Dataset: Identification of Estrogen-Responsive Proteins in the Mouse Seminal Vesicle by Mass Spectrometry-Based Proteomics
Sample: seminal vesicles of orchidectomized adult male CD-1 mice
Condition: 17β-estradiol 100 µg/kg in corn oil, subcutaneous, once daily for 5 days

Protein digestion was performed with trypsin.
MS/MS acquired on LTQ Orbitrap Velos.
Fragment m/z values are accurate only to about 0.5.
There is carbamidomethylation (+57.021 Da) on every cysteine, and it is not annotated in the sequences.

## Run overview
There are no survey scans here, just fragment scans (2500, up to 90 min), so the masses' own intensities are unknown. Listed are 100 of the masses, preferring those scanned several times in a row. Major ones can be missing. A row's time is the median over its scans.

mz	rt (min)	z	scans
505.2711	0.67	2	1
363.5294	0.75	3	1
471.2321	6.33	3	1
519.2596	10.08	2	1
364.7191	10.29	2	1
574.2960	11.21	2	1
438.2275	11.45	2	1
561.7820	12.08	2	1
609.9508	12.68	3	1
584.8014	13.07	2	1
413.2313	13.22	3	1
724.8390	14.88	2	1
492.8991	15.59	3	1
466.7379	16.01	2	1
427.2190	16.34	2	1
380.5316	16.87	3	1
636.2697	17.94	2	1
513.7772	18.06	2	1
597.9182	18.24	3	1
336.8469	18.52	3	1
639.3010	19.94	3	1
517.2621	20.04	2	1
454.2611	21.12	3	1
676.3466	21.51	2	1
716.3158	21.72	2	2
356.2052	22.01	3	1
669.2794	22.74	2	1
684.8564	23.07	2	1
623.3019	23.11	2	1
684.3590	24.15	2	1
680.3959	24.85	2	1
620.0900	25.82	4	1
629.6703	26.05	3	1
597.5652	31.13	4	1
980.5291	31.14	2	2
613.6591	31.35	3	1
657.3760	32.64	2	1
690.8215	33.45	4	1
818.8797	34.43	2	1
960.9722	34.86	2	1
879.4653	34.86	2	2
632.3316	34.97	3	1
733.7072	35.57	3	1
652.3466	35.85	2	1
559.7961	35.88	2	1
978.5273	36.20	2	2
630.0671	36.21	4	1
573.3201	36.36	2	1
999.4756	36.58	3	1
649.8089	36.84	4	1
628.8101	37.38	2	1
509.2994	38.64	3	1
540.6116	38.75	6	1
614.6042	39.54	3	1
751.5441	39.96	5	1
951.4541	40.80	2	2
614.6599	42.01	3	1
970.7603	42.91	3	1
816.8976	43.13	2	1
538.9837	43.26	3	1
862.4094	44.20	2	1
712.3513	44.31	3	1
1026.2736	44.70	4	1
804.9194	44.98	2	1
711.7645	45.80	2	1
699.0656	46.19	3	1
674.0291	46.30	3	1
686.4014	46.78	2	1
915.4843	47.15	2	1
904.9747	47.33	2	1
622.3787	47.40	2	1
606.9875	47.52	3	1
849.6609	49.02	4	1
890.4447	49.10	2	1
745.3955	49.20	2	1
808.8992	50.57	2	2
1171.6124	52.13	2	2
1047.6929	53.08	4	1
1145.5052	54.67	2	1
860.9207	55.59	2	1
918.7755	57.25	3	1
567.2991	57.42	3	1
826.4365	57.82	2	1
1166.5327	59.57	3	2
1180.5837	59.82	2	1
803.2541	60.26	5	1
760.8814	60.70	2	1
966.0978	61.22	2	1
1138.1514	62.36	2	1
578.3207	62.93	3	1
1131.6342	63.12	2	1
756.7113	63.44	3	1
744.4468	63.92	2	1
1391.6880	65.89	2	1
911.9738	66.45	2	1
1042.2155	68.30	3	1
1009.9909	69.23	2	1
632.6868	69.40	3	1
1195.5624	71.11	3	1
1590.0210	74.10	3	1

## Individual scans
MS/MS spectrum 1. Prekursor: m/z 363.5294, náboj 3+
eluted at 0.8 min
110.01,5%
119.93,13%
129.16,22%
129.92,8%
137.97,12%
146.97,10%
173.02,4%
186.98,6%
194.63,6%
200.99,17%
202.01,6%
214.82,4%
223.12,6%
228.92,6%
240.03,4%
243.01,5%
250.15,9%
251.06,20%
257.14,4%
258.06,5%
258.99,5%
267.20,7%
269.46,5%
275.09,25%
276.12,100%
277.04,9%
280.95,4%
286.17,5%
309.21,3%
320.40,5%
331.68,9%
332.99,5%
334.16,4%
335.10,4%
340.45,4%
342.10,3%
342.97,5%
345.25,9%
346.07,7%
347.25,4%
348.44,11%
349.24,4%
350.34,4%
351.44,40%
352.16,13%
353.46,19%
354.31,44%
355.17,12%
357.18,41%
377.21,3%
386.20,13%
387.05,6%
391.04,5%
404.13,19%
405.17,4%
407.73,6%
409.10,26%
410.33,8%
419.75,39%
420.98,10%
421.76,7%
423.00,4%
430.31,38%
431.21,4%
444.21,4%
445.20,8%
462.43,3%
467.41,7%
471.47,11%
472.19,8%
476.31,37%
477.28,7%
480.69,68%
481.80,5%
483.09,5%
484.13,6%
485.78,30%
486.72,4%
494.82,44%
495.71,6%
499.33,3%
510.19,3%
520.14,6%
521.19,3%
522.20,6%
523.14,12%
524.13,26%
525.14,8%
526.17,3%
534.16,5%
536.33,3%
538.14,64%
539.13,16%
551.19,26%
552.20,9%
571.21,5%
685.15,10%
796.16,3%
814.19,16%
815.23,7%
Interpreted peaks: 146.97 is y1 +K, 275.09 is y2 +K, 137.97 is y2^2+, 404.13 is y3 +E, 551.19 is y4 +F, 276.12 is y4^2+, 419.75 is y7^2+ +TGE, 476.31 is y8^2+ +L, 251.06 is b2 +HL, 352.16 is b3 +T, 409.10 is b4 +G, 538.14 is b5 +E, 685.15 is b6 +F, 814.19 is b7 +E, 331.68 is y5-H2O^2+, 119.93 is imm F, 405.17 is y3 isotope, 539.13 is b5 isotope, 552.20 is y4 isotope, 815.23 is b7 isotope
Likeliest peptide: HLTGEFEKK
Assignment confidence: very strong
From: GTP-binding nuclear protein Ran (Ran, P62827)

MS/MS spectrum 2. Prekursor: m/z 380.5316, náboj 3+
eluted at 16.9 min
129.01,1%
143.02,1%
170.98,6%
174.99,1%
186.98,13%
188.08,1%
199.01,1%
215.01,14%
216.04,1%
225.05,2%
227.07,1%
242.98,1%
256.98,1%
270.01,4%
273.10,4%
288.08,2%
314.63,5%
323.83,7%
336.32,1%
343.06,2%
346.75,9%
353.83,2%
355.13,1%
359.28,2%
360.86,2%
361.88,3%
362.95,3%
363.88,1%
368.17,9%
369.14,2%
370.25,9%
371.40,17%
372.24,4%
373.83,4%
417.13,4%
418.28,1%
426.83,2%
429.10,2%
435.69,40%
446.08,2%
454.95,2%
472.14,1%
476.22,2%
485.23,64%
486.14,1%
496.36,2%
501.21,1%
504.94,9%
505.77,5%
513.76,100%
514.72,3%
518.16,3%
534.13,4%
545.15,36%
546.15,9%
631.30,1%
Interpreted peaks: 435.69 is y7^2+, 485.23 is y8^2+ +V, 513.76 is y9^2+ +G, 170.98 is b2 +LG, 370.25 is y6-H2O^2+, 504.94 is y9-H2O^2+
Likeliest peptide: LGVIEDHSNR
Assignment confidence: very strong
From: Endoplasmin (Hsp90b1, P08113)

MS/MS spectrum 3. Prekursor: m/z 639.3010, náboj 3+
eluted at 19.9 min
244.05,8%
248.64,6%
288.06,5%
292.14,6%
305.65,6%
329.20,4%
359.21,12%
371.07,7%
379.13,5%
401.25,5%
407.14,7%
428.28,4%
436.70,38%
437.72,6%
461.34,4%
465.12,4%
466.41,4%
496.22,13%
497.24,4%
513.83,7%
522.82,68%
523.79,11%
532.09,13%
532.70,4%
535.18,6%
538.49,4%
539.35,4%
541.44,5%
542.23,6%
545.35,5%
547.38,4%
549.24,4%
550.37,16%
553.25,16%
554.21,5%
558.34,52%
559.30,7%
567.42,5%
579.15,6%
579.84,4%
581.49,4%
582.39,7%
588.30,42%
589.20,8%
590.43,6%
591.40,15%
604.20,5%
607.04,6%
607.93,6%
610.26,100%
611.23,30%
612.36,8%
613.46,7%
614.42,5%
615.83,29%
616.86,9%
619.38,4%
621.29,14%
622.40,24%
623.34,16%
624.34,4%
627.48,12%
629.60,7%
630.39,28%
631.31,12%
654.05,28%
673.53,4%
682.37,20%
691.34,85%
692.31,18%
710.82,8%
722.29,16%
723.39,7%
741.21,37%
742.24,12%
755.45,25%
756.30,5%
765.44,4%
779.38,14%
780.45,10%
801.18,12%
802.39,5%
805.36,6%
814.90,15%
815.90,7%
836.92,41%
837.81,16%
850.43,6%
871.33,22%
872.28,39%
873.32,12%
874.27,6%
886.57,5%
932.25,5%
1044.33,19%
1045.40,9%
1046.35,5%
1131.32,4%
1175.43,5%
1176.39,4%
Interpreted peaks: 288.06 is y2 +IR, 359.21 is y3 +A, 496.22 is y4 +H, 553.25 is y5 +G, 610.26 is y6 +G, 741.21 is y7 +M, 558.34 is y11^2+, 691.34 is y13^2+ +HE, 755.45 is y14^2+ +K, 836.92 is y15^2+ +Y, 591.40 is y16^3+ +V, 244.05 is b3 +SGV, 407.14 is b4 +Y, 801.18 is b7 +KHE, 465.12 is b9^2+ +AG, 1175.43 is b11 +DM, 588.30 is b11^2+, 710.82 is b14^2+ +MGG, 779.38 is b15^2+ +H, 814.90 is b16^2+ +A, 871.33 is b17^2+ +I, 436.70 is b8^2+ or y8^2+, 522.82 is b10^2+ or y10^2+, 682.37 is b13^2+ or y13-H2O^2+, 872.28 is y8 or b8, 1044.33 is y10 or b10, 497.24 is y4 isotope, 554.21 is y5 isotope, 611.23 is y6 isotope, 742.24 is y7 isotope, 1176.39 is b11 isotope
Likeliest peptide: SGVYKHEAGDMMGGHAIR
Assignment confidence: very strong
From: Cathepsin B (Ctsb, P10605)

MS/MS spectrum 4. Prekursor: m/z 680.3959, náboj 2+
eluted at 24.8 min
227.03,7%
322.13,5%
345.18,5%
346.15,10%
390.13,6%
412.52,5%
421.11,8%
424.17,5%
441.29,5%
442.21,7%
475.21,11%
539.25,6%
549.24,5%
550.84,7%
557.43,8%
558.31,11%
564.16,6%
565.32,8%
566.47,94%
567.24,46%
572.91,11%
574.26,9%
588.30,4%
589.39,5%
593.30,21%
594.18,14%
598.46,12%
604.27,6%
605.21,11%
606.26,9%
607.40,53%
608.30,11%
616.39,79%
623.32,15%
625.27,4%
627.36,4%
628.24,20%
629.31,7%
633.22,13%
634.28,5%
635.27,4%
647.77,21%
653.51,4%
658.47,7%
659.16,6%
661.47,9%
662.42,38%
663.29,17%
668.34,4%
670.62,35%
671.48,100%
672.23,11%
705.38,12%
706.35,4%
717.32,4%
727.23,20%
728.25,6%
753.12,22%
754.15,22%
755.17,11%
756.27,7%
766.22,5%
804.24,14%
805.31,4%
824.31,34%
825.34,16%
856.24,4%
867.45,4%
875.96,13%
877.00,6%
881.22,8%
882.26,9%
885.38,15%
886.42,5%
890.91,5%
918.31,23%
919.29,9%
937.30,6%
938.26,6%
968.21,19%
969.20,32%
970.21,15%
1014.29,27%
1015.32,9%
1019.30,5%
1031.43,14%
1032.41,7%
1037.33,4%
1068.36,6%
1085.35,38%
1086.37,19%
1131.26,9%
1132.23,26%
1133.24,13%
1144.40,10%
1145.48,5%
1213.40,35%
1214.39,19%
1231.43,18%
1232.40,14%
Interpreted peaks: 346.15 is y3 +AKK, 475.21 is y4 +E, 717.32 is y6 +LE, 804.24 is y7 +S, 918.31 is y8 +N, 1031.43 is y9 +L, 1144.40 is y10 +L, 572.91 is y10^2+, 1231.43 is y11 +S, 616.39 is y11^2+, 442.21 is b4, 756.27 is b7 +NSL, 885.38 is b8 +E, 1014.29 is b9 +E, 1085.35 is b10 +A, 1213.40 is b11 +K, 424.17 is b4-H2O, 539.25 is b5-NH3, 625.27 is b6-H2O, 1068.36 is b10-NH3, 607.40 is b11^2+ or y11-H2O^2+, 671.48 is prec-H2O^2+, 805.31 is y7 isotope, 886.42 is b8 isotope, 919.29 is y8 isotope, 1015.32 is b9 isotope, 1032.41 is y9 isotope, 1086.37 is b10 isotope, 1145.48 is y10 isotope, 1214.39 is b11 isotope, 1232.40 is y11 isotope
Likeliest peptide: KSLLNSLEEAKK
Assignment confidence: very strong
From: Clusterin (Clu, Q06890)

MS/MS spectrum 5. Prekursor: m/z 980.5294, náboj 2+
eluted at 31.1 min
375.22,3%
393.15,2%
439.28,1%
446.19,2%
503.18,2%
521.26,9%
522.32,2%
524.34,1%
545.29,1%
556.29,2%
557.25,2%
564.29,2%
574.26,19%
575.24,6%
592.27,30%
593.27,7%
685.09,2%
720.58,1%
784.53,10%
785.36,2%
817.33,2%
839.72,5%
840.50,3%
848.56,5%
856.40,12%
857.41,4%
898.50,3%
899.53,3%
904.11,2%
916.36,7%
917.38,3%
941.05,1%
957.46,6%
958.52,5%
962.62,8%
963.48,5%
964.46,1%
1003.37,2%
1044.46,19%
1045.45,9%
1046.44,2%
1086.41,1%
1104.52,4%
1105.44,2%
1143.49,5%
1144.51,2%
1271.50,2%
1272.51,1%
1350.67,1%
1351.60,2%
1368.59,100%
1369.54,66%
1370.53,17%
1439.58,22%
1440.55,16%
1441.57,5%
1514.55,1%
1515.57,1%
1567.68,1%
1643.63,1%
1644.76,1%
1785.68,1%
Interpreted peaks: 446.19 is y4, 856.40 is y8, 957.46 is y9 +T, 1044.46 is y10 +S, 1143.49 is y11 +V, 1368.59 is y13 +PQ, 1439.58 is y14 +A, 784.53 is y15^2+ +K, 848.56 is y16^2+ +Q, 393.15 is b3 +YTQ, 521.26 is b4 +K, 592.27 is b5 +A, 817.33 is b7 +PQ, 916.36 is b8 +V, 1104.52 is b10 +ST, 1350.67 is y13-H2O, 375.22 is b3-H2O, 503.18 is b4-H2O, 574.26 is b5-H2O, 898.50 is b8-H2O, 522.32 is b4 isotope, 593.27 is b5 isotope, 857.41 is y8 isotope, 917.38 is b8 isotope, 958.52 is y9 isotope, 1045.45 is y10 isotope, 1105.44 is b10 isotope, 1144.51 is y11 isotope, 1369.54 is y13 isotope, 1440.55 is y14 isotope
Likeliest peptide: YTQKAPQVSTPTLVEAAR
Assignment confidence: very strong
From: Albumin (Alb, P07724)

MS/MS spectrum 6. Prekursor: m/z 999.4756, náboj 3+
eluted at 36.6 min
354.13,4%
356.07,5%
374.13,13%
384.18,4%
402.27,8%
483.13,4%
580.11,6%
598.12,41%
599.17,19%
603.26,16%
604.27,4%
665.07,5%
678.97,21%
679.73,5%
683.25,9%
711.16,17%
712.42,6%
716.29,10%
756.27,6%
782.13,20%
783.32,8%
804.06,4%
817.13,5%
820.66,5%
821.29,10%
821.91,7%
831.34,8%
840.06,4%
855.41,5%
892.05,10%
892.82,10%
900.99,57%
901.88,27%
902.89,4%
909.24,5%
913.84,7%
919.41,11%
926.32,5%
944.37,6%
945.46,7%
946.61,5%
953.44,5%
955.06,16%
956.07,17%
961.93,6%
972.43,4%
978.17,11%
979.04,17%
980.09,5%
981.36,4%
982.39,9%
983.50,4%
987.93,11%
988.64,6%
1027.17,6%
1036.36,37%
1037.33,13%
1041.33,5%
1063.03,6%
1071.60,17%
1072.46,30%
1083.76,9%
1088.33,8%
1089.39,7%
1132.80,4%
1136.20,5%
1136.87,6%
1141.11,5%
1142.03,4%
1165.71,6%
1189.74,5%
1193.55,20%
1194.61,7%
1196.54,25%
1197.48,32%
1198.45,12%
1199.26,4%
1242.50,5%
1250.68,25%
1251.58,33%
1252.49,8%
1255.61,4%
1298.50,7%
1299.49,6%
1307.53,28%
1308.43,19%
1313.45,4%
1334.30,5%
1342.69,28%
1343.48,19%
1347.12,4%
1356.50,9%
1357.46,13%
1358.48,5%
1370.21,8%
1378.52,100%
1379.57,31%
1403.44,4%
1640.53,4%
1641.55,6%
Interpreted peaks: 374.13 is y4, 603.26 is y7 +GGD, 716.29 is y8 +L, 831.34 is y9 +D, 944.37 is y10 +L, 1356.50 is y15, 678.97 is y15^2+, 817.13 is y17^2+ +M(ox)E, 900.99 is y19^2+ +PA, 979.04 is y20^2+ +R, 1036.36 is y22^2+ +GG, 1136.20 is y24^2+ +EA, 1250.68 is y26^2+ +DN, 1307.53 is y27^2+ +L, 1342.69 is y28^2+ +A, 1378.52 is y29^2+ +A, 919.41 is y29^3+, 384.18 is b4, 855.41 is b8, 1196.54 is b12, 683.25 is b14^2+ +PA, 821.29 is b16^2+ +M(ox)E, 955.06 is b19^2+ +PGN, 1083.76 is b22^2+ +GSL, 1141.11 is b23^2+ +D, 1197.48 is b24^2+ +L, 892.05 is y19-H2O^2+, 1071.60 is y23^2+ or y12-NH3, 604.27 is y7 isotope
Likeliest peptide: LQAALDNEAGGRPAM(ox)EPGNGSLDLGGDAAGR
Assignment confidence: very strong
From: Heterogeneous nuclear ribonucleoprotein U (Hnrnpu, Q8VEK3)

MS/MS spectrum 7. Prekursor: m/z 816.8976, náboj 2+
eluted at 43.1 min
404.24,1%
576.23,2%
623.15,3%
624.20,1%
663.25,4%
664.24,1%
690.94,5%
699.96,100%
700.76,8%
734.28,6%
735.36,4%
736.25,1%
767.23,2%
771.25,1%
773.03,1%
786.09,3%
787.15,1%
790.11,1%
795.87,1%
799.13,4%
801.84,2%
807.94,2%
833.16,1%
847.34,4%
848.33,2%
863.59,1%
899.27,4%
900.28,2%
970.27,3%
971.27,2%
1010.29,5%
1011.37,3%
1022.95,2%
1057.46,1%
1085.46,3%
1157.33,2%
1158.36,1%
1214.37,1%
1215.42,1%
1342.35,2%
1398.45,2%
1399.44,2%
Interpreted peaks: 576.23 is y6, 663.25 is y7 +S, 734.28 is y8 +A, 847.34 is y9 +I, 1010.29 is y10 +Y, 1398.45 is y14, 699.96 is y14^2+, 623.15 is b6, 786.09 is b7 +Y, 899.27 is b8 +I, 970.27 is b9 +A, 690.94 is y14-H2O^2+, 624.20 is b6 isotope, 664.24 is y7 isotope, 787.15 is b7 isotope, 848.33 is y9 isotope, 900.28 is b8 isotope, 971.27 is b9 isotope, 1011.37 is y10 isotope, 1399.44 is y14 isotope
Likeliest peptide: YAPSGFYIASGDISGK
Assignment confidence: very strong
From: WD repeat-containing protein 1 (Wdr1, O88342)

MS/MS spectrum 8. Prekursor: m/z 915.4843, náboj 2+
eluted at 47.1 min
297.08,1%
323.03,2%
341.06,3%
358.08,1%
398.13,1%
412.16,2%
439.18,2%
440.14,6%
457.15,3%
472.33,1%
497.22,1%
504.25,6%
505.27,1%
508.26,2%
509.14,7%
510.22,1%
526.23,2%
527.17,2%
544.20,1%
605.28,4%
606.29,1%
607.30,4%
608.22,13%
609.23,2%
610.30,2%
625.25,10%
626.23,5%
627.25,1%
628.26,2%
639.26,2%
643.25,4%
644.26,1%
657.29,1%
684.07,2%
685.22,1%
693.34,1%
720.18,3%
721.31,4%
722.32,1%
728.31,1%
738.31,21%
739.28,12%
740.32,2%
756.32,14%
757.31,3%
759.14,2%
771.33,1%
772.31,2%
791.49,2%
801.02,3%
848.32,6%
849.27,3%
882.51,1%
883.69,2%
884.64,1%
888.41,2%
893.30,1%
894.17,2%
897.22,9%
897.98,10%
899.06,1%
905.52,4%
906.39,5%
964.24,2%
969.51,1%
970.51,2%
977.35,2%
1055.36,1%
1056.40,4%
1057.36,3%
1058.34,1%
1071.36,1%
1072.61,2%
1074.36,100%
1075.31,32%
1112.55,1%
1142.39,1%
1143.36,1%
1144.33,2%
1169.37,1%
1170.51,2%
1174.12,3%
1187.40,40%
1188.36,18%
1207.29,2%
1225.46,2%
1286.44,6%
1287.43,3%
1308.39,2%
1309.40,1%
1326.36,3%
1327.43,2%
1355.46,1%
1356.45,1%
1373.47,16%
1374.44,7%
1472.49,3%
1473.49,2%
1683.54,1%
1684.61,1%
Interpreted peaks: 504.25 is y4, 605.28 is y5 +T, 791.49 is y7 +GE, 848.32 is y8 +G, 1074.36 is y10 +PE, 1187.40 is y11 +L, 1286.44 is y12 +V, 1373.47 is y13 +S, 1472.49 is y14 +V, 801.02 is y15^2+ +Q, 457.15 is b4, 643.25 is b6 +SV, 756.32 is b7 +L, 1326.36 is b13, 1056.40 is y10-H2O, 341.06 is b3-NH3, 439.18 is b4-H2O, 440.14 is b4-NH3, 526.23 is b5-H2O, 527.17 is b5-NH3, 625.25 is b6-H2O, 738.31 is b7-H2O, 964.24 is b9-H2O, 1308.39 is b13-H2O, 906.39 is prec-H2O^2+, 505.27 is y4 isotope, 606.29 is y5 isotope, 644.26 is b6 isotope, 757.31 is b7 isotope, 849.27 is y8 isotope, 1075.31 is y10 isotope, 1188.36 is y11 isotope, 1287.43 is y12 isotope, 1309.40 is b13-H2O isotope, 1327.43 is b13 isotope, 1374.44 is y13 isotope, 1473.49 is y14 isotope
Likeliest peptide: QTQVSVLPEGGETPLFK
Assignment confidence: very strong
From: Gelsolin (Gsn, P13020)

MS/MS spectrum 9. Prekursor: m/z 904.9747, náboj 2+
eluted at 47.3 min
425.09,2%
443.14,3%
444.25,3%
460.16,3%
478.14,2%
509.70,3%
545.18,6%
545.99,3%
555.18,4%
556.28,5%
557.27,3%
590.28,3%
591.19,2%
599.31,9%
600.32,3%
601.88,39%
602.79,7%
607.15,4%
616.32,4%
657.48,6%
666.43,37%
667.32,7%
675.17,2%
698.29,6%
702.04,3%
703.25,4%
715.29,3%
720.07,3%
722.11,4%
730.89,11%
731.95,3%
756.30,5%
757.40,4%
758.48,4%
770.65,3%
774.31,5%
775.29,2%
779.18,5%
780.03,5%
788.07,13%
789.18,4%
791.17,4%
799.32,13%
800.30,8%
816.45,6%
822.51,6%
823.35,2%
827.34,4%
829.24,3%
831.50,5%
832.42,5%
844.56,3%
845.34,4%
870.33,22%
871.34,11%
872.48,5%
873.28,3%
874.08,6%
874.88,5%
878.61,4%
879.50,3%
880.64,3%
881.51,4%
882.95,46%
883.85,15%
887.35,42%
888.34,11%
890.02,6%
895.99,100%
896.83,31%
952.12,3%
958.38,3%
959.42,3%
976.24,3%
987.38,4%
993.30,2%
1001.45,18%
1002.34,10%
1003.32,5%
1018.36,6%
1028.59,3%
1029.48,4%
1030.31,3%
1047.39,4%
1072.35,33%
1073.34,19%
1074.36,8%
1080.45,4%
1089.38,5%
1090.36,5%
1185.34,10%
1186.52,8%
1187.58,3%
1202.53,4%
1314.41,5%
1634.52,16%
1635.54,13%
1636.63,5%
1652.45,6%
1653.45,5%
Interpreted peaks: 616.32 is y5, 816.45 is y7 +TV, 887.35 is y8 +A, 601.88 is y11^2+ +IAM, 666.43 is y12^2+ +E, 730.89 is y13^2+ +E, 788.07 is y14^2+ +N, 478.14 is b4, 607.15 is b5 +E, 993.30 is b9, 1634.52 is b15, 599.31 is y5-NH3, 799.32 is y7-NH3, 1001.45 is y9-NH3, 460.16 is b4-H2O, 590.28 is b5-NH3, 703.25 is b6-NH3, 774.31 is b7-NH3, 895.99 is prec-H2O^2+, 600.32 is y5-NH3 isotope, 775.29 is b7-NH3 isotope, 800.30 is y7-NH3 isotope, 888.34 is y8 isotope, 1002.34 is y9-NH3 isotope, 1635.54 is b15 isotope
Likeliest peptide: FSNEEIAMATVTALRR
Assignment confidence: very strong
From: Fructose-bisphosphate aldolase A (Aldoa, P05064)

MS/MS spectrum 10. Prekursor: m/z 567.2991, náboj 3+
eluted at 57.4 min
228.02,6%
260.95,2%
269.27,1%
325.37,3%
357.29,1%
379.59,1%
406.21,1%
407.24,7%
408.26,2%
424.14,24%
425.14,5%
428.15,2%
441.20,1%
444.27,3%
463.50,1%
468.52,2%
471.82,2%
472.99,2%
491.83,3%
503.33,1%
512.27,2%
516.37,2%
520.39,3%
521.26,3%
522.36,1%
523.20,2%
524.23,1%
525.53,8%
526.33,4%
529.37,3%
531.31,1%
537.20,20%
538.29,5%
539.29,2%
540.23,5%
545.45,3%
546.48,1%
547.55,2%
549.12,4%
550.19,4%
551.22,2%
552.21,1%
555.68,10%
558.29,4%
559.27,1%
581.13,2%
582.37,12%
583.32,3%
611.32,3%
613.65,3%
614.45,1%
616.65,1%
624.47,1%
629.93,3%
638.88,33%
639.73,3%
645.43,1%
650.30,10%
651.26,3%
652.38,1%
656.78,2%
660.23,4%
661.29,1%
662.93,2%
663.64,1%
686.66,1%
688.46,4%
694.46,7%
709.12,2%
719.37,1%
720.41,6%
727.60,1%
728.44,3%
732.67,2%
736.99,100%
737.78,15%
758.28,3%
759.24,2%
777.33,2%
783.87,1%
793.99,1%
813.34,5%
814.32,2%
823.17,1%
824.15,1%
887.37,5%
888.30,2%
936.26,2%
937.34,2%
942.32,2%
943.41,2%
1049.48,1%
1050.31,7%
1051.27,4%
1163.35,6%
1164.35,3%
Interpreted peaks: 424.14 is y3 +YNK, 537.20 is y4 +L, 650.30 is y5 +I, 813.34 is y6 +Y, 942.32 is y7 +E, 688.46 is y11^2+, 736.99 is y12^2+ +P, 228.02 is b3 +GGL, 540.23 is b6 +PSQ, 611.32 is b7 +A, 758.28 is b8 +F, 887.37 is b9 +E, 444.27 is b9^2+, 1050.31 is b10 +Y, 525.53 is b10^2+, 582.37 is b11^2+ +I, 638.88 is b12^2+ +L, 720.41 is b13^2+ +Y, 425.14 is y3 isotope, 538.29 is y4 isotope, 651.26 is y5 isotope, 814.32 is y6 isotope, 888.30 is b9 isotope, 1051.27 is b10 isotope
Likeliest peptide: GGLPSQAFEYILYNK
Assignment confidence: strong
From: Pro-cathepsin H (Ctsh, P49935)

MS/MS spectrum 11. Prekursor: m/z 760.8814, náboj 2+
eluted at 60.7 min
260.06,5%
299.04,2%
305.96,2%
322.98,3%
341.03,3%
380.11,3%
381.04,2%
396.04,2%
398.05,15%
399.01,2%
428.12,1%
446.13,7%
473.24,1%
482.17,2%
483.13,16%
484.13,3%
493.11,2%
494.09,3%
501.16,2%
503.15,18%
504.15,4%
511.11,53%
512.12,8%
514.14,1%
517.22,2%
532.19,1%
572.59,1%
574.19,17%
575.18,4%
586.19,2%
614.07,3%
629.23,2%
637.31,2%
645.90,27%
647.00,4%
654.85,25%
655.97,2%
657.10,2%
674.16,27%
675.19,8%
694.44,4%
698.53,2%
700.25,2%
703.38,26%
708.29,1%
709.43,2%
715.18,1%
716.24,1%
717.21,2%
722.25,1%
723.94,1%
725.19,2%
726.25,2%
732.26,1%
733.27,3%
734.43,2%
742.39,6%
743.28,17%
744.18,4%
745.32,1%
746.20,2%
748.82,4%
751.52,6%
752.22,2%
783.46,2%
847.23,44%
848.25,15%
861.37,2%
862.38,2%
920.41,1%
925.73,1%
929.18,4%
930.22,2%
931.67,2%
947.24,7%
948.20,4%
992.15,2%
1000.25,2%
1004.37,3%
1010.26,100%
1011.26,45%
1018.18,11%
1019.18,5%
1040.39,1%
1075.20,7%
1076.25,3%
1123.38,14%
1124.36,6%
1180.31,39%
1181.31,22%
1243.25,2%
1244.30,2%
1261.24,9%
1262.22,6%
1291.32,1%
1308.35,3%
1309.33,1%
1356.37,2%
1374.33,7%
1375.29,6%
Interpreted peaks: 260.06 is y2 +IK, 446.13 is y3 +W, 503.15 is y4 +G, 574.19 is y5 +A, 847.23 is y7 +SW, 1010.26 is y8 +Y, 1123.38 is y9 +I, 1180.31 is y10 +G, 1308.35 is y11 +Q, 654.85 is y11^2+, 703.38 is y12^2+ +P, 341.03 is b3 +DPQ, 398.05 is b4 +G, 511.11 is b5 +I, 674.16 is b6 +Y, 947.24 is b8 +SW, 1018.18 is b9 +A, 1075.20 is b10 +G, 1261.24 is b11 +W, 1374.33 is b12 +I, 322.98 is b3-H2O, 380.11 is b4-H2O, 493.11 is b5-H2O, 494.09 is b5-NH3, 929.18 is b8-H2O, 483.13 is a5, 743.28 is y6-NH3 or b7-H2O, 399.01 is b4 isotope, 504.15 is y4 isotope, 512.12 is b5 isotope, 575.18 is y5 isotope, 675.19 is b6 isotope, 848.25 is y7 isotope, 948.20 is b8 isotope, 1011.26 is y8 isotope, 1019.18 is b9 isotope, 1076.25 is b10 isotope, 1124.36 is y9 isotope, 1181.31 is y10 isotope, 1262.22 is b11 isotope, 1309.33 is y11 isotope, 1375.29 is b12 isotope
Likeliest peptide: DPQGIYSWAGWIK
Assignment confidence: very strong
From: 9530003J23Rik protein (Lyz3, Q8BM26)

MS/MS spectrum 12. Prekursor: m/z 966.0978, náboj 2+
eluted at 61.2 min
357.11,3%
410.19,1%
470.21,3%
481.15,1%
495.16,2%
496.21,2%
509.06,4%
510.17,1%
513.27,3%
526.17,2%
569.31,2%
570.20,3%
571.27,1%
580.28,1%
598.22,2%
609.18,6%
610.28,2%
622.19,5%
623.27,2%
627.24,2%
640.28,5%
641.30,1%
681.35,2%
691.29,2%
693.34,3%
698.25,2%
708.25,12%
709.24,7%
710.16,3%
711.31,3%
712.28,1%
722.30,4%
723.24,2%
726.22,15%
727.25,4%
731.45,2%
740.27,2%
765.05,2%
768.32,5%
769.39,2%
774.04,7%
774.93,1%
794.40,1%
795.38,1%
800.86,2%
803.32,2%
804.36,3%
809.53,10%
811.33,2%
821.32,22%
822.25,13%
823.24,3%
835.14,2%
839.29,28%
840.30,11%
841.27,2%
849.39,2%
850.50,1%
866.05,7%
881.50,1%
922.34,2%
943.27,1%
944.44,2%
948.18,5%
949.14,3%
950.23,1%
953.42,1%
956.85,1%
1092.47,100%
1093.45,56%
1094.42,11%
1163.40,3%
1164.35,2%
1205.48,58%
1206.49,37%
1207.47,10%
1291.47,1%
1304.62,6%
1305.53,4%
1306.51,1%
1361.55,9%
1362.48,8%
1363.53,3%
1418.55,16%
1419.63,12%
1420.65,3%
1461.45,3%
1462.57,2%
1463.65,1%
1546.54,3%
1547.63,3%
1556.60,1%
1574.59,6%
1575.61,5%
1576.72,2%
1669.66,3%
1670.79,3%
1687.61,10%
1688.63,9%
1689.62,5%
Interpreted peaks: 470.21 is y4, 640.28 is y6 +AV, 768.32 is y7 +Q, 1092.47 is y10 +PNI, 1205.48 is y11 +L, 1304.62 is y12 +V, 1361.55 is y13 +G, 681.35 is y13^2+, 1418.55 is y14 +G, 809.53 is y16^2+ +AQ, 866.05 is y17^2+ +I, 570.20 is b6, 627.24 is b7 +G, 726.22 is b8 +V, 839.29 is b9 +L, 1163.40 is b12 +PNI, 1461.45 is b15 +QAV, 1574.59 is b16 +L, 1687.61 is b17 +L, 622.19 is y6-H2O, 609.18 is b7-H2O, 708.25 is b8-H2O, 821.32 is b9-H2O, 1669.66 is b17-H2O, 571.27 is b6 isotope, 610.28 is b7-H2O isotope, 623.27 is y6-H2O isotope, 641.30 is y6 isotope, 727.25 is b8 isotope, 769.39 is y7 isotope, 840.30 is b9 isotope, 1093.45 is y10 isotope, 1164.35 is b12 isotope, 1206.49 is y11 isotope, 1305.53 is y12 isotope, 1419.63 is y14 isotope, 1462.57 is b15 isotope, 1575.61 is b16 isotope, 1688.63 is b17 isotope
Likeliest peptide: VTIAQGGVLPNIQAVLLPK
Assignment confidence: strong
From: Histone H2A type 1-B (H2ac4, C0HKE1) (or a close relative)

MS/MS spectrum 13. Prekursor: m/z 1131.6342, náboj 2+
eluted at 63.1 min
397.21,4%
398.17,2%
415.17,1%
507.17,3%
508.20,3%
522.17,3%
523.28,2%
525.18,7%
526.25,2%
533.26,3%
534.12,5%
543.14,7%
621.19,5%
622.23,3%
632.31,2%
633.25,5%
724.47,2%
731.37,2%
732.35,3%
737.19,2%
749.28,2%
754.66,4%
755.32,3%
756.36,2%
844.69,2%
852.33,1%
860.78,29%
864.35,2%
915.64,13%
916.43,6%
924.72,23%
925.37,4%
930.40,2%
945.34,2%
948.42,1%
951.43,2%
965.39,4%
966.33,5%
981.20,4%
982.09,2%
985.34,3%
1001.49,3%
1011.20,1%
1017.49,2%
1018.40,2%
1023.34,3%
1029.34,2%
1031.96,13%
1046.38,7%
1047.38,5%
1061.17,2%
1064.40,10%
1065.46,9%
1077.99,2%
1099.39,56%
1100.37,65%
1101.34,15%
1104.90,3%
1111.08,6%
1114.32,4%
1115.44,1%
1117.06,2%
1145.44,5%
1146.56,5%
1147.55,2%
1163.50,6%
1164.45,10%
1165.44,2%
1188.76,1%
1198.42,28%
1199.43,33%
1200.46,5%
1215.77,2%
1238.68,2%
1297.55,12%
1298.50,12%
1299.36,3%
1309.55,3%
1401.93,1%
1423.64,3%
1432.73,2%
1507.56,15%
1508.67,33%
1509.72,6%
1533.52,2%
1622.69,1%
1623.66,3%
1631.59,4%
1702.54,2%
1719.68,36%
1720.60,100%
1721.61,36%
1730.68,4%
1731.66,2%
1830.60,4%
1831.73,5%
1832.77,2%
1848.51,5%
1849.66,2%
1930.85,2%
Interpreted peaks: 632.31 is y6, 945.34 is y9 +DVV, 1099.39 is y11 +PG, 1198.42 is y12 +V, 1297.55 is y13 +V, 1507.56 is y15 +PI, 1719.68 is y17 +PD, 860.78 is y17^2+, 924.72 is y18^2+ +Q, 1031.96 is y20^2+ +TI, 543.14 is b5, 755.32 is b7 +PD, 965.39 is b9 +PI, 1064.40 is b10 +V, 1163.50 is b11 +V, 1432.73 is b14 +PGD, 985.34 is y10-NH3, 397.21 is b4-H2O, 525.18 is b5-H2O, 1046.38 is b10-H2O, 1145.44 is b11-H2O, 1146.56 is b11-NH3, 756.36 is b7 isotope, 1147.55 is b11-NH3 isotope, 1298.50 is y13 isotope
Likeliest peptide: SLTIQPDPIVVPGDVVVSLEGK
Assignment confidence: very strong
From: Ganglioside GM2 activator (Gm2a, Q60648)

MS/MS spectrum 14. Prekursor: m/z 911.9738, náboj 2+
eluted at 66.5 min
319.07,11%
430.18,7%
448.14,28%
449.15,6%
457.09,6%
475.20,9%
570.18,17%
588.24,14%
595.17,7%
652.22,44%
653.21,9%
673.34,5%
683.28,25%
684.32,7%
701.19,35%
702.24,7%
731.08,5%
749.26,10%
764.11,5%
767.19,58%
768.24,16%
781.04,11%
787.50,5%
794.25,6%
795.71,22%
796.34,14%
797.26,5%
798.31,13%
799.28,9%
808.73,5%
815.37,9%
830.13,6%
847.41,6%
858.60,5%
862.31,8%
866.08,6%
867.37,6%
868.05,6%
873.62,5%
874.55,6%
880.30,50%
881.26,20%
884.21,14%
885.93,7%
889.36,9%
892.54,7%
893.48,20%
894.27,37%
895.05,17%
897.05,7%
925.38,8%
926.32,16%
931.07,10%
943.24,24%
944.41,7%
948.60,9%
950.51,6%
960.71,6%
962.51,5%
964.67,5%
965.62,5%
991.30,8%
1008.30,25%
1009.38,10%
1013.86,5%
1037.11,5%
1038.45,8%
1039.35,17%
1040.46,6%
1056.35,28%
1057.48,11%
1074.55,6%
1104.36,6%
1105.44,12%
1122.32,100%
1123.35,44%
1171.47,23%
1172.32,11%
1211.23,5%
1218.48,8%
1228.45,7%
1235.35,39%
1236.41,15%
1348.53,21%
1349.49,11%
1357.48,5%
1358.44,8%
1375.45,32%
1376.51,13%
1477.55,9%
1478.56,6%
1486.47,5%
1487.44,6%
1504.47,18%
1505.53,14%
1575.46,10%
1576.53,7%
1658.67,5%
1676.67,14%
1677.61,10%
Interpreted peaks: 319.07 is y3 +ATK, 448.14 is y4 +E, 595.17 is y5 +F, 652.22 is y6 +G, 767.19 is y7 +D, 880.30 is y8 +L, 1008.30 is y9 +Q, 1122.32 is y10 +N, 1235.35 is y11 +L, 1348.53 is y12 +L, 1477.55 is y13 +E, 795.71 is y14^2+ +L, 588.24 is b5, 701.19 is b6 +L, 815.37 is b7 +N, 943.24 is b8 +Q, 1056.35 is b9 +L, 1171.47 is b10 +D, 1228.45 is b11 +G, 1375.45 is b12 +F, 1504.47 is b13 +E, 1575.46 is b14 +A, 1676.67 is b15 +T, 749.26 is y7-H2O, 862.31 is y8-H2O, 991.30 is y9-NH3, 1104.36 is y10-H2O, 1218.48 is y11-NH3, 457.09 is b4-H2O, 570.18 is b5-H2O, 683.28 is b6-H2O, 798.31 is b7-NH3, 925.38 is b8-H2O, 926.32 is b8-NH3, 1038.45 is b9-H2O, 1039.35 is b9-NH3, 1357.48 is b12-H2O, 1358.44 is b12-NH3, 1486.47 is b13-H2O, 1487.44 is b13-NH3, 1658.67 is b15-H2O, 673.34 is a6, 449.15 is y4 isotope, 653.21 is y6 isotope, 684.32 is b6-H2O isotope, 702.24 is b6 isotope, 768.24 is y7 isotope, 881.26 is y8 isotope, 944.41 is b8 isotope, 1009.38 is y9 isotope, 1040.46 is b9-NH3 isotope, 1057.48 is b9 isotope, 1123.35 is y10 isotope, 1172.32 is b10 isotope, 1236.41 is y11 isotope, 1349.49 is y12 isotope, 1376.51 is b12 isotope, 1478.56 is y13 isotope, 1505.53 is b13 isotope, 1576.53 is b14 isotope, 1677.61 is b15 isotope
Likeliest peptide: TMLELLNQLDGFEATK
Assignment confidence: strong
From: 26S proteasome regulatory subunit 8 (Psmc5, P62196)

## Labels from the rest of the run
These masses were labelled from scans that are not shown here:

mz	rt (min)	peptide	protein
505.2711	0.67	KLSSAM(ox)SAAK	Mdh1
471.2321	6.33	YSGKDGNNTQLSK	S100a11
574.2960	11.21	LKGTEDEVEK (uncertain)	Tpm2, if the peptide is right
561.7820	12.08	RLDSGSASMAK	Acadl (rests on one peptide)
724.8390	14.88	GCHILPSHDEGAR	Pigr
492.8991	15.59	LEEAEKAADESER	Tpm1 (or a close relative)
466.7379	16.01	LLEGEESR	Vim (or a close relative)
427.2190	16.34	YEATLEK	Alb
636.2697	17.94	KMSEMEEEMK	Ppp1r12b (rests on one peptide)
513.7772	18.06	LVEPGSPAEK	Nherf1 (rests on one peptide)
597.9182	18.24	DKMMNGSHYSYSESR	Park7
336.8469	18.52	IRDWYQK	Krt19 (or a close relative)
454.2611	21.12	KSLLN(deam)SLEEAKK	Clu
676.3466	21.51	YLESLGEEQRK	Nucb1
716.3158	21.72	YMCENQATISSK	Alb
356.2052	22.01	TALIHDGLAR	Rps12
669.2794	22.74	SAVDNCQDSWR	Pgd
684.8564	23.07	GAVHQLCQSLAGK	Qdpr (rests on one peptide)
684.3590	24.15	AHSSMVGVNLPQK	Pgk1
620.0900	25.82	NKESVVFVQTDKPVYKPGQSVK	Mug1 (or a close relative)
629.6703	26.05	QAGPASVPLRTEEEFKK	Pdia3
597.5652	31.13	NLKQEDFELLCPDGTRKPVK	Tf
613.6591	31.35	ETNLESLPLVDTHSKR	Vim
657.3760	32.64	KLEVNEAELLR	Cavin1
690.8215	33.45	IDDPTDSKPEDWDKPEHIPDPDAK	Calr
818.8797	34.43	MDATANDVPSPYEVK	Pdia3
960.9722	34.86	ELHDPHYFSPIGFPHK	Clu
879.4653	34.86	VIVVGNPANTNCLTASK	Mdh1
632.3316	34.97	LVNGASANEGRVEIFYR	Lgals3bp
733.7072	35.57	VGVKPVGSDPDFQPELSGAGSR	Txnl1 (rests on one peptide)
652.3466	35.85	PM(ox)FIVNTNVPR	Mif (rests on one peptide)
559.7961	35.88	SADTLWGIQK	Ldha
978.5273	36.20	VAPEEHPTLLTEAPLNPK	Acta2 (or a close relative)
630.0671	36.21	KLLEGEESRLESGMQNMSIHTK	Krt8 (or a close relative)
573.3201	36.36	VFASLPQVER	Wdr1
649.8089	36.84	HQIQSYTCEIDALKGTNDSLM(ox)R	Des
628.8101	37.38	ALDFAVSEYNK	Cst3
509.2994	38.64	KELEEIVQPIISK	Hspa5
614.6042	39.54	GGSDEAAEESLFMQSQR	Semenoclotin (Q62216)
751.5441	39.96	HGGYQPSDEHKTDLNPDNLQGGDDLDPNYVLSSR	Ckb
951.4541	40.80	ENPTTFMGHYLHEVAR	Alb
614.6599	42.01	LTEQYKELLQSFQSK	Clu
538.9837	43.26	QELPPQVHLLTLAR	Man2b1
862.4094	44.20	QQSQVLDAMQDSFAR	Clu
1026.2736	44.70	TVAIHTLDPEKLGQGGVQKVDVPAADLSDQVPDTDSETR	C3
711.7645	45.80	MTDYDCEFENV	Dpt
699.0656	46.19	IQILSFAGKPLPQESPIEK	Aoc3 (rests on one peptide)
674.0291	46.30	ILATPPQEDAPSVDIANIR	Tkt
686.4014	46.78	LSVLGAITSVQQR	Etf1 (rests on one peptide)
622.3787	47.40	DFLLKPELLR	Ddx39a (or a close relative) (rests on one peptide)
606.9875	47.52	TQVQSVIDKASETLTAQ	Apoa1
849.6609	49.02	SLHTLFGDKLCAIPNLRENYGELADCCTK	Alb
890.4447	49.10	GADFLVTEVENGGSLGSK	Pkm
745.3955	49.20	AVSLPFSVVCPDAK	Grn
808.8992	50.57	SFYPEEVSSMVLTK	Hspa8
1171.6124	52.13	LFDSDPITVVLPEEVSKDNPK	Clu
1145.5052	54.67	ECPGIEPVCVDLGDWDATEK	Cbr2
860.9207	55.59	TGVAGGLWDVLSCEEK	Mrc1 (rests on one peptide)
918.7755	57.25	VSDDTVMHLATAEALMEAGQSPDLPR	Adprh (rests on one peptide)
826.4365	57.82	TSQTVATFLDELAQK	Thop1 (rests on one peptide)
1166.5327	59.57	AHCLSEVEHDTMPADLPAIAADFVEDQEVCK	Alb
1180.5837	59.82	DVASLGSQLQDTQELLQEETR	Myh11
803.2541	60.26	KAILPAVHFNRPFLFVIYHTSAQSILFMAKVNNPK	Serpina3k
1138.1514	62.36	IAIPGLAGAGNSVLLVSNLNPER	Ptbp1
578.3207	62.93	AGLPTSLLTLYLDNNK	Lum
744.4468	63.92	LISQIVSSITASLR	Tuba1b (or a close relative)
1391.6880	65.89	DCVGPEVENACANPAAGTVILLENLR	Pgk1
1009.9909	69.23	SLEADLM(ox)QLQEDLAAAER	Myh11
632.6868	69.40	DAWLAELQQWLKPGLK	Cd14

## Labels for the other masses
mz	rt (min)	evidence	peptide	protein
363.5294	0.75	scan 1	HLTGEFEKK	Ran
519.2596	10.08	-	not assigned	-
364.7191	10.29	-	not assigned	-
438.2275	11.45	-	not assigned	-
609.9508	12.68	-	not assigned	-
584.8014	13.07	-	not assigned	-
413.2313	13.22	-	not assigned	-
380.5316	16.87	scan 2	LGVIEDHSNR	Hsp90b1
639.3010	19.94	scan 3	SGVYKHEAGDMMGGHAIR	Ctsb
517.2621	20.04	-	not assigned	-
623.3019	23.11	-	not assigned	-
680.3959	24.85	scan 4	KSLLNSLEEAKK	Clu
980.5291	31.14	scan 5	YTQKAPQVSTPTLVEAAR	Alb
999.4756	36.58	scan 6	LQAALDNEAGGRPAM(ox)EPGNGSLDLGGDAAGR	Hnrnpu
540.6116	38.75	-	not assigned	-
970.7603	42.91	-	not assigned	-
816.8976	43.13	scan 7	YAPSGFYIASGDISGK	Wdr1
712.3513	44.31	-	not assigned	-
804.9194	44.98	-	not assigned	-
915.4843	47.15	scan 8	QTQVSVLPEGGETPLFK	Gsn
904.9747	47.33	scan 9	FSNEEIAMATVTALRR	Aldoa
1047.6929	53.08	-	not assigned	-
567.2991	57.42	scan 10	GGLPSQAFEYILYNK	Ctsh
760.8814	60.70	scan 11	DPQGIYSWAGWIK	Lyz3
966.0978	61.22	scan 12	VTIAQGGVLPNIQAVLLPK	H2ac4 (or a close relative)
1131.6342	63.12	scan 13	SLTIQPDPIVVPGDVVVSLEGK	Gm2a
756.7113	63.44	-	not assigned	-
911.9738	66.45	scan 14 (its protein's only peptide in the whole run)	TMLELLNQLDGFEATK	Psmc5 (rests on one peptide)
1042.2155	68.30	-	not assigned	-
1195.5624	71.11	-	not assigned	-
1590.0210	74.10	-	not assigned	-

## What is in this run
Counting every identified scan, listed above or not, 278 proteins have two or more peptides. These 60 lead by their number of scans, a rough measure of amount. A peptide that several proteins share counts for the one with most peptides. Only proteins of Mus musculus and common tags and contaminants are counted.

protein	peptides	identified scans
Albumin (Alb, P07724)	53	85
Clusterin (Clu, Q06890)	29	57
Endoplasmic reticulum chaperone BiP (Hspa5, P20029)	31	40
Actin, cytoplasmic 2 (Actg1, P63260) (or a close relative)	17	26
Calreticulin (Calr, P14211)	17	26
Carboxylesterase 1D (Ces1d, Q8VCT4)	21	25
Tropomyosin alpha-1 chain (Tpm1, P58771)	18	24
Heat shock cognate 71 kDa protein (Hspa8, P63017)	17	24
Protein disulfide-isomerase A3 (Pdia3, P27773)	19	23
Protein disulfide-isomerase (P4hb, P09103)	18	23
Endoplasmin (Hsp90b1, P08113)	17	21
Serotransferrin (Tf, Q921I1)	19	20
Vimentin (Vim, P20152)	17	20
Sulfhydryl oxidase 1 (Qsox1, Q8BND5)	15	20
Galectin-3-binding protein (Lgals3bp, Q07797)	13	20
Pyruvate kinase PKM (Pkm, P52480)	15	18
Elongation factor 1-alpha 1 (Eef1a1, P10126)	13	18
Neutrophil gelatinase-associated lipocalin (Lcn2, P11672)	3	18
Caldesmon 1 (Cald1, E9QA15)	13	17
Hemoglobin subunit beta-1 (Hbb-b1, P02088)	7	17
Nucleobindin-2 (Nucb2, P81117)	12	16
Annexin A5 (Anxa5, P48036)	8	16
Prostate and testis expressed protein 14 (Pate14, Q3UN54)	3	16
Keratin, type II cytoskeletal 8 (Krt8, P11679)	13	15
Protein disulfide-isomerase A4 (Pdia4, P08003)	12	14
Keratin, type I cytoskeletal 19 (Krt19, P19001)	12	13
Myosin-11 (Myh11, O08638)	12	13
Ezrin (Ezr, P26040)	12	13
Desmin (Des, P31001)	11	13
Semenoclotin (Q62216)	11	12
Transgelin (Tagln, P37804)	10	12
Prostate and testis expressed 6 (Pate6, Q9CQB8)	5	12
Glutathione S-transferase Mu 1 (Gstm1, P10649)	10	11
Heat shock protein HSP 90-beta (Hsp90ab1, P11499)	10	11
Alpha-enolase (Eno1, P17182)	10	11
Lumican (Lum, P51885)	8	11
AHNAK nucleoprotein (Ahnak, E9Q616)	10	10
Actin, aortic smooth muscle (Acta2, P62737) (or a close relative)	8	10
Myosin regulatory light polypeptide 9 (Myl9, Q9CQ19)	6	10
Malate dehydrogenase, mitochondrial (Mdh2, P08249)	9	9
Fructose-bisphosphate aldolase A (Aldoa, P05064)	8	9
Tropomyosin beta chain (Tpm2, P58774)	8	9
ATP synthase F(1) complex catalytic subunit beta, mitochondrial (Atp5f1b, P56480)	8	9
Peroxiredoxin-6 (Prdx6, O08709)	8	9
Triosephosphate isomerase (Tpi1, P17751)	8	9
Progranulin (Grn, P28798)	8	9
Myosin light polypeptide 6 (Myl6, Q60605)	6	9
Creatine kinase B-type (Ckb, Q04447)	5	9
Phosphoglycerate kinase 1 (Pgk1, P09411)	8	8
Aldo-keto reductase family 1 member B1 (Akr1b1, P45376)	8	8
Nucleobindin-1 (Nucb1, Q02819)	8	8
Murinoglobulin-1 (Mug1, P28665)	8	8
Calponin-1 (Cnn1, Q08091)	8	8
Gelsolin (Gsn, P13020)	7	8
Carbonic anhydrase 2 (Ca2, P00920)	7	8
Hypoxia up-regulated protein 1 (Hyou1, Q9JKR6)	7	8
Alpha-2-HS-glycoprotein (Ahsg, P29699)	7	8
Prosaposin (Psap, Q61207)	7	8
Tubulin beta-5 chain (Tubb5, P99024) (or a close relative)	7	8
Endoplasmic reticulum resident protein 44 (Erp44, Q9D1Q6)	6	8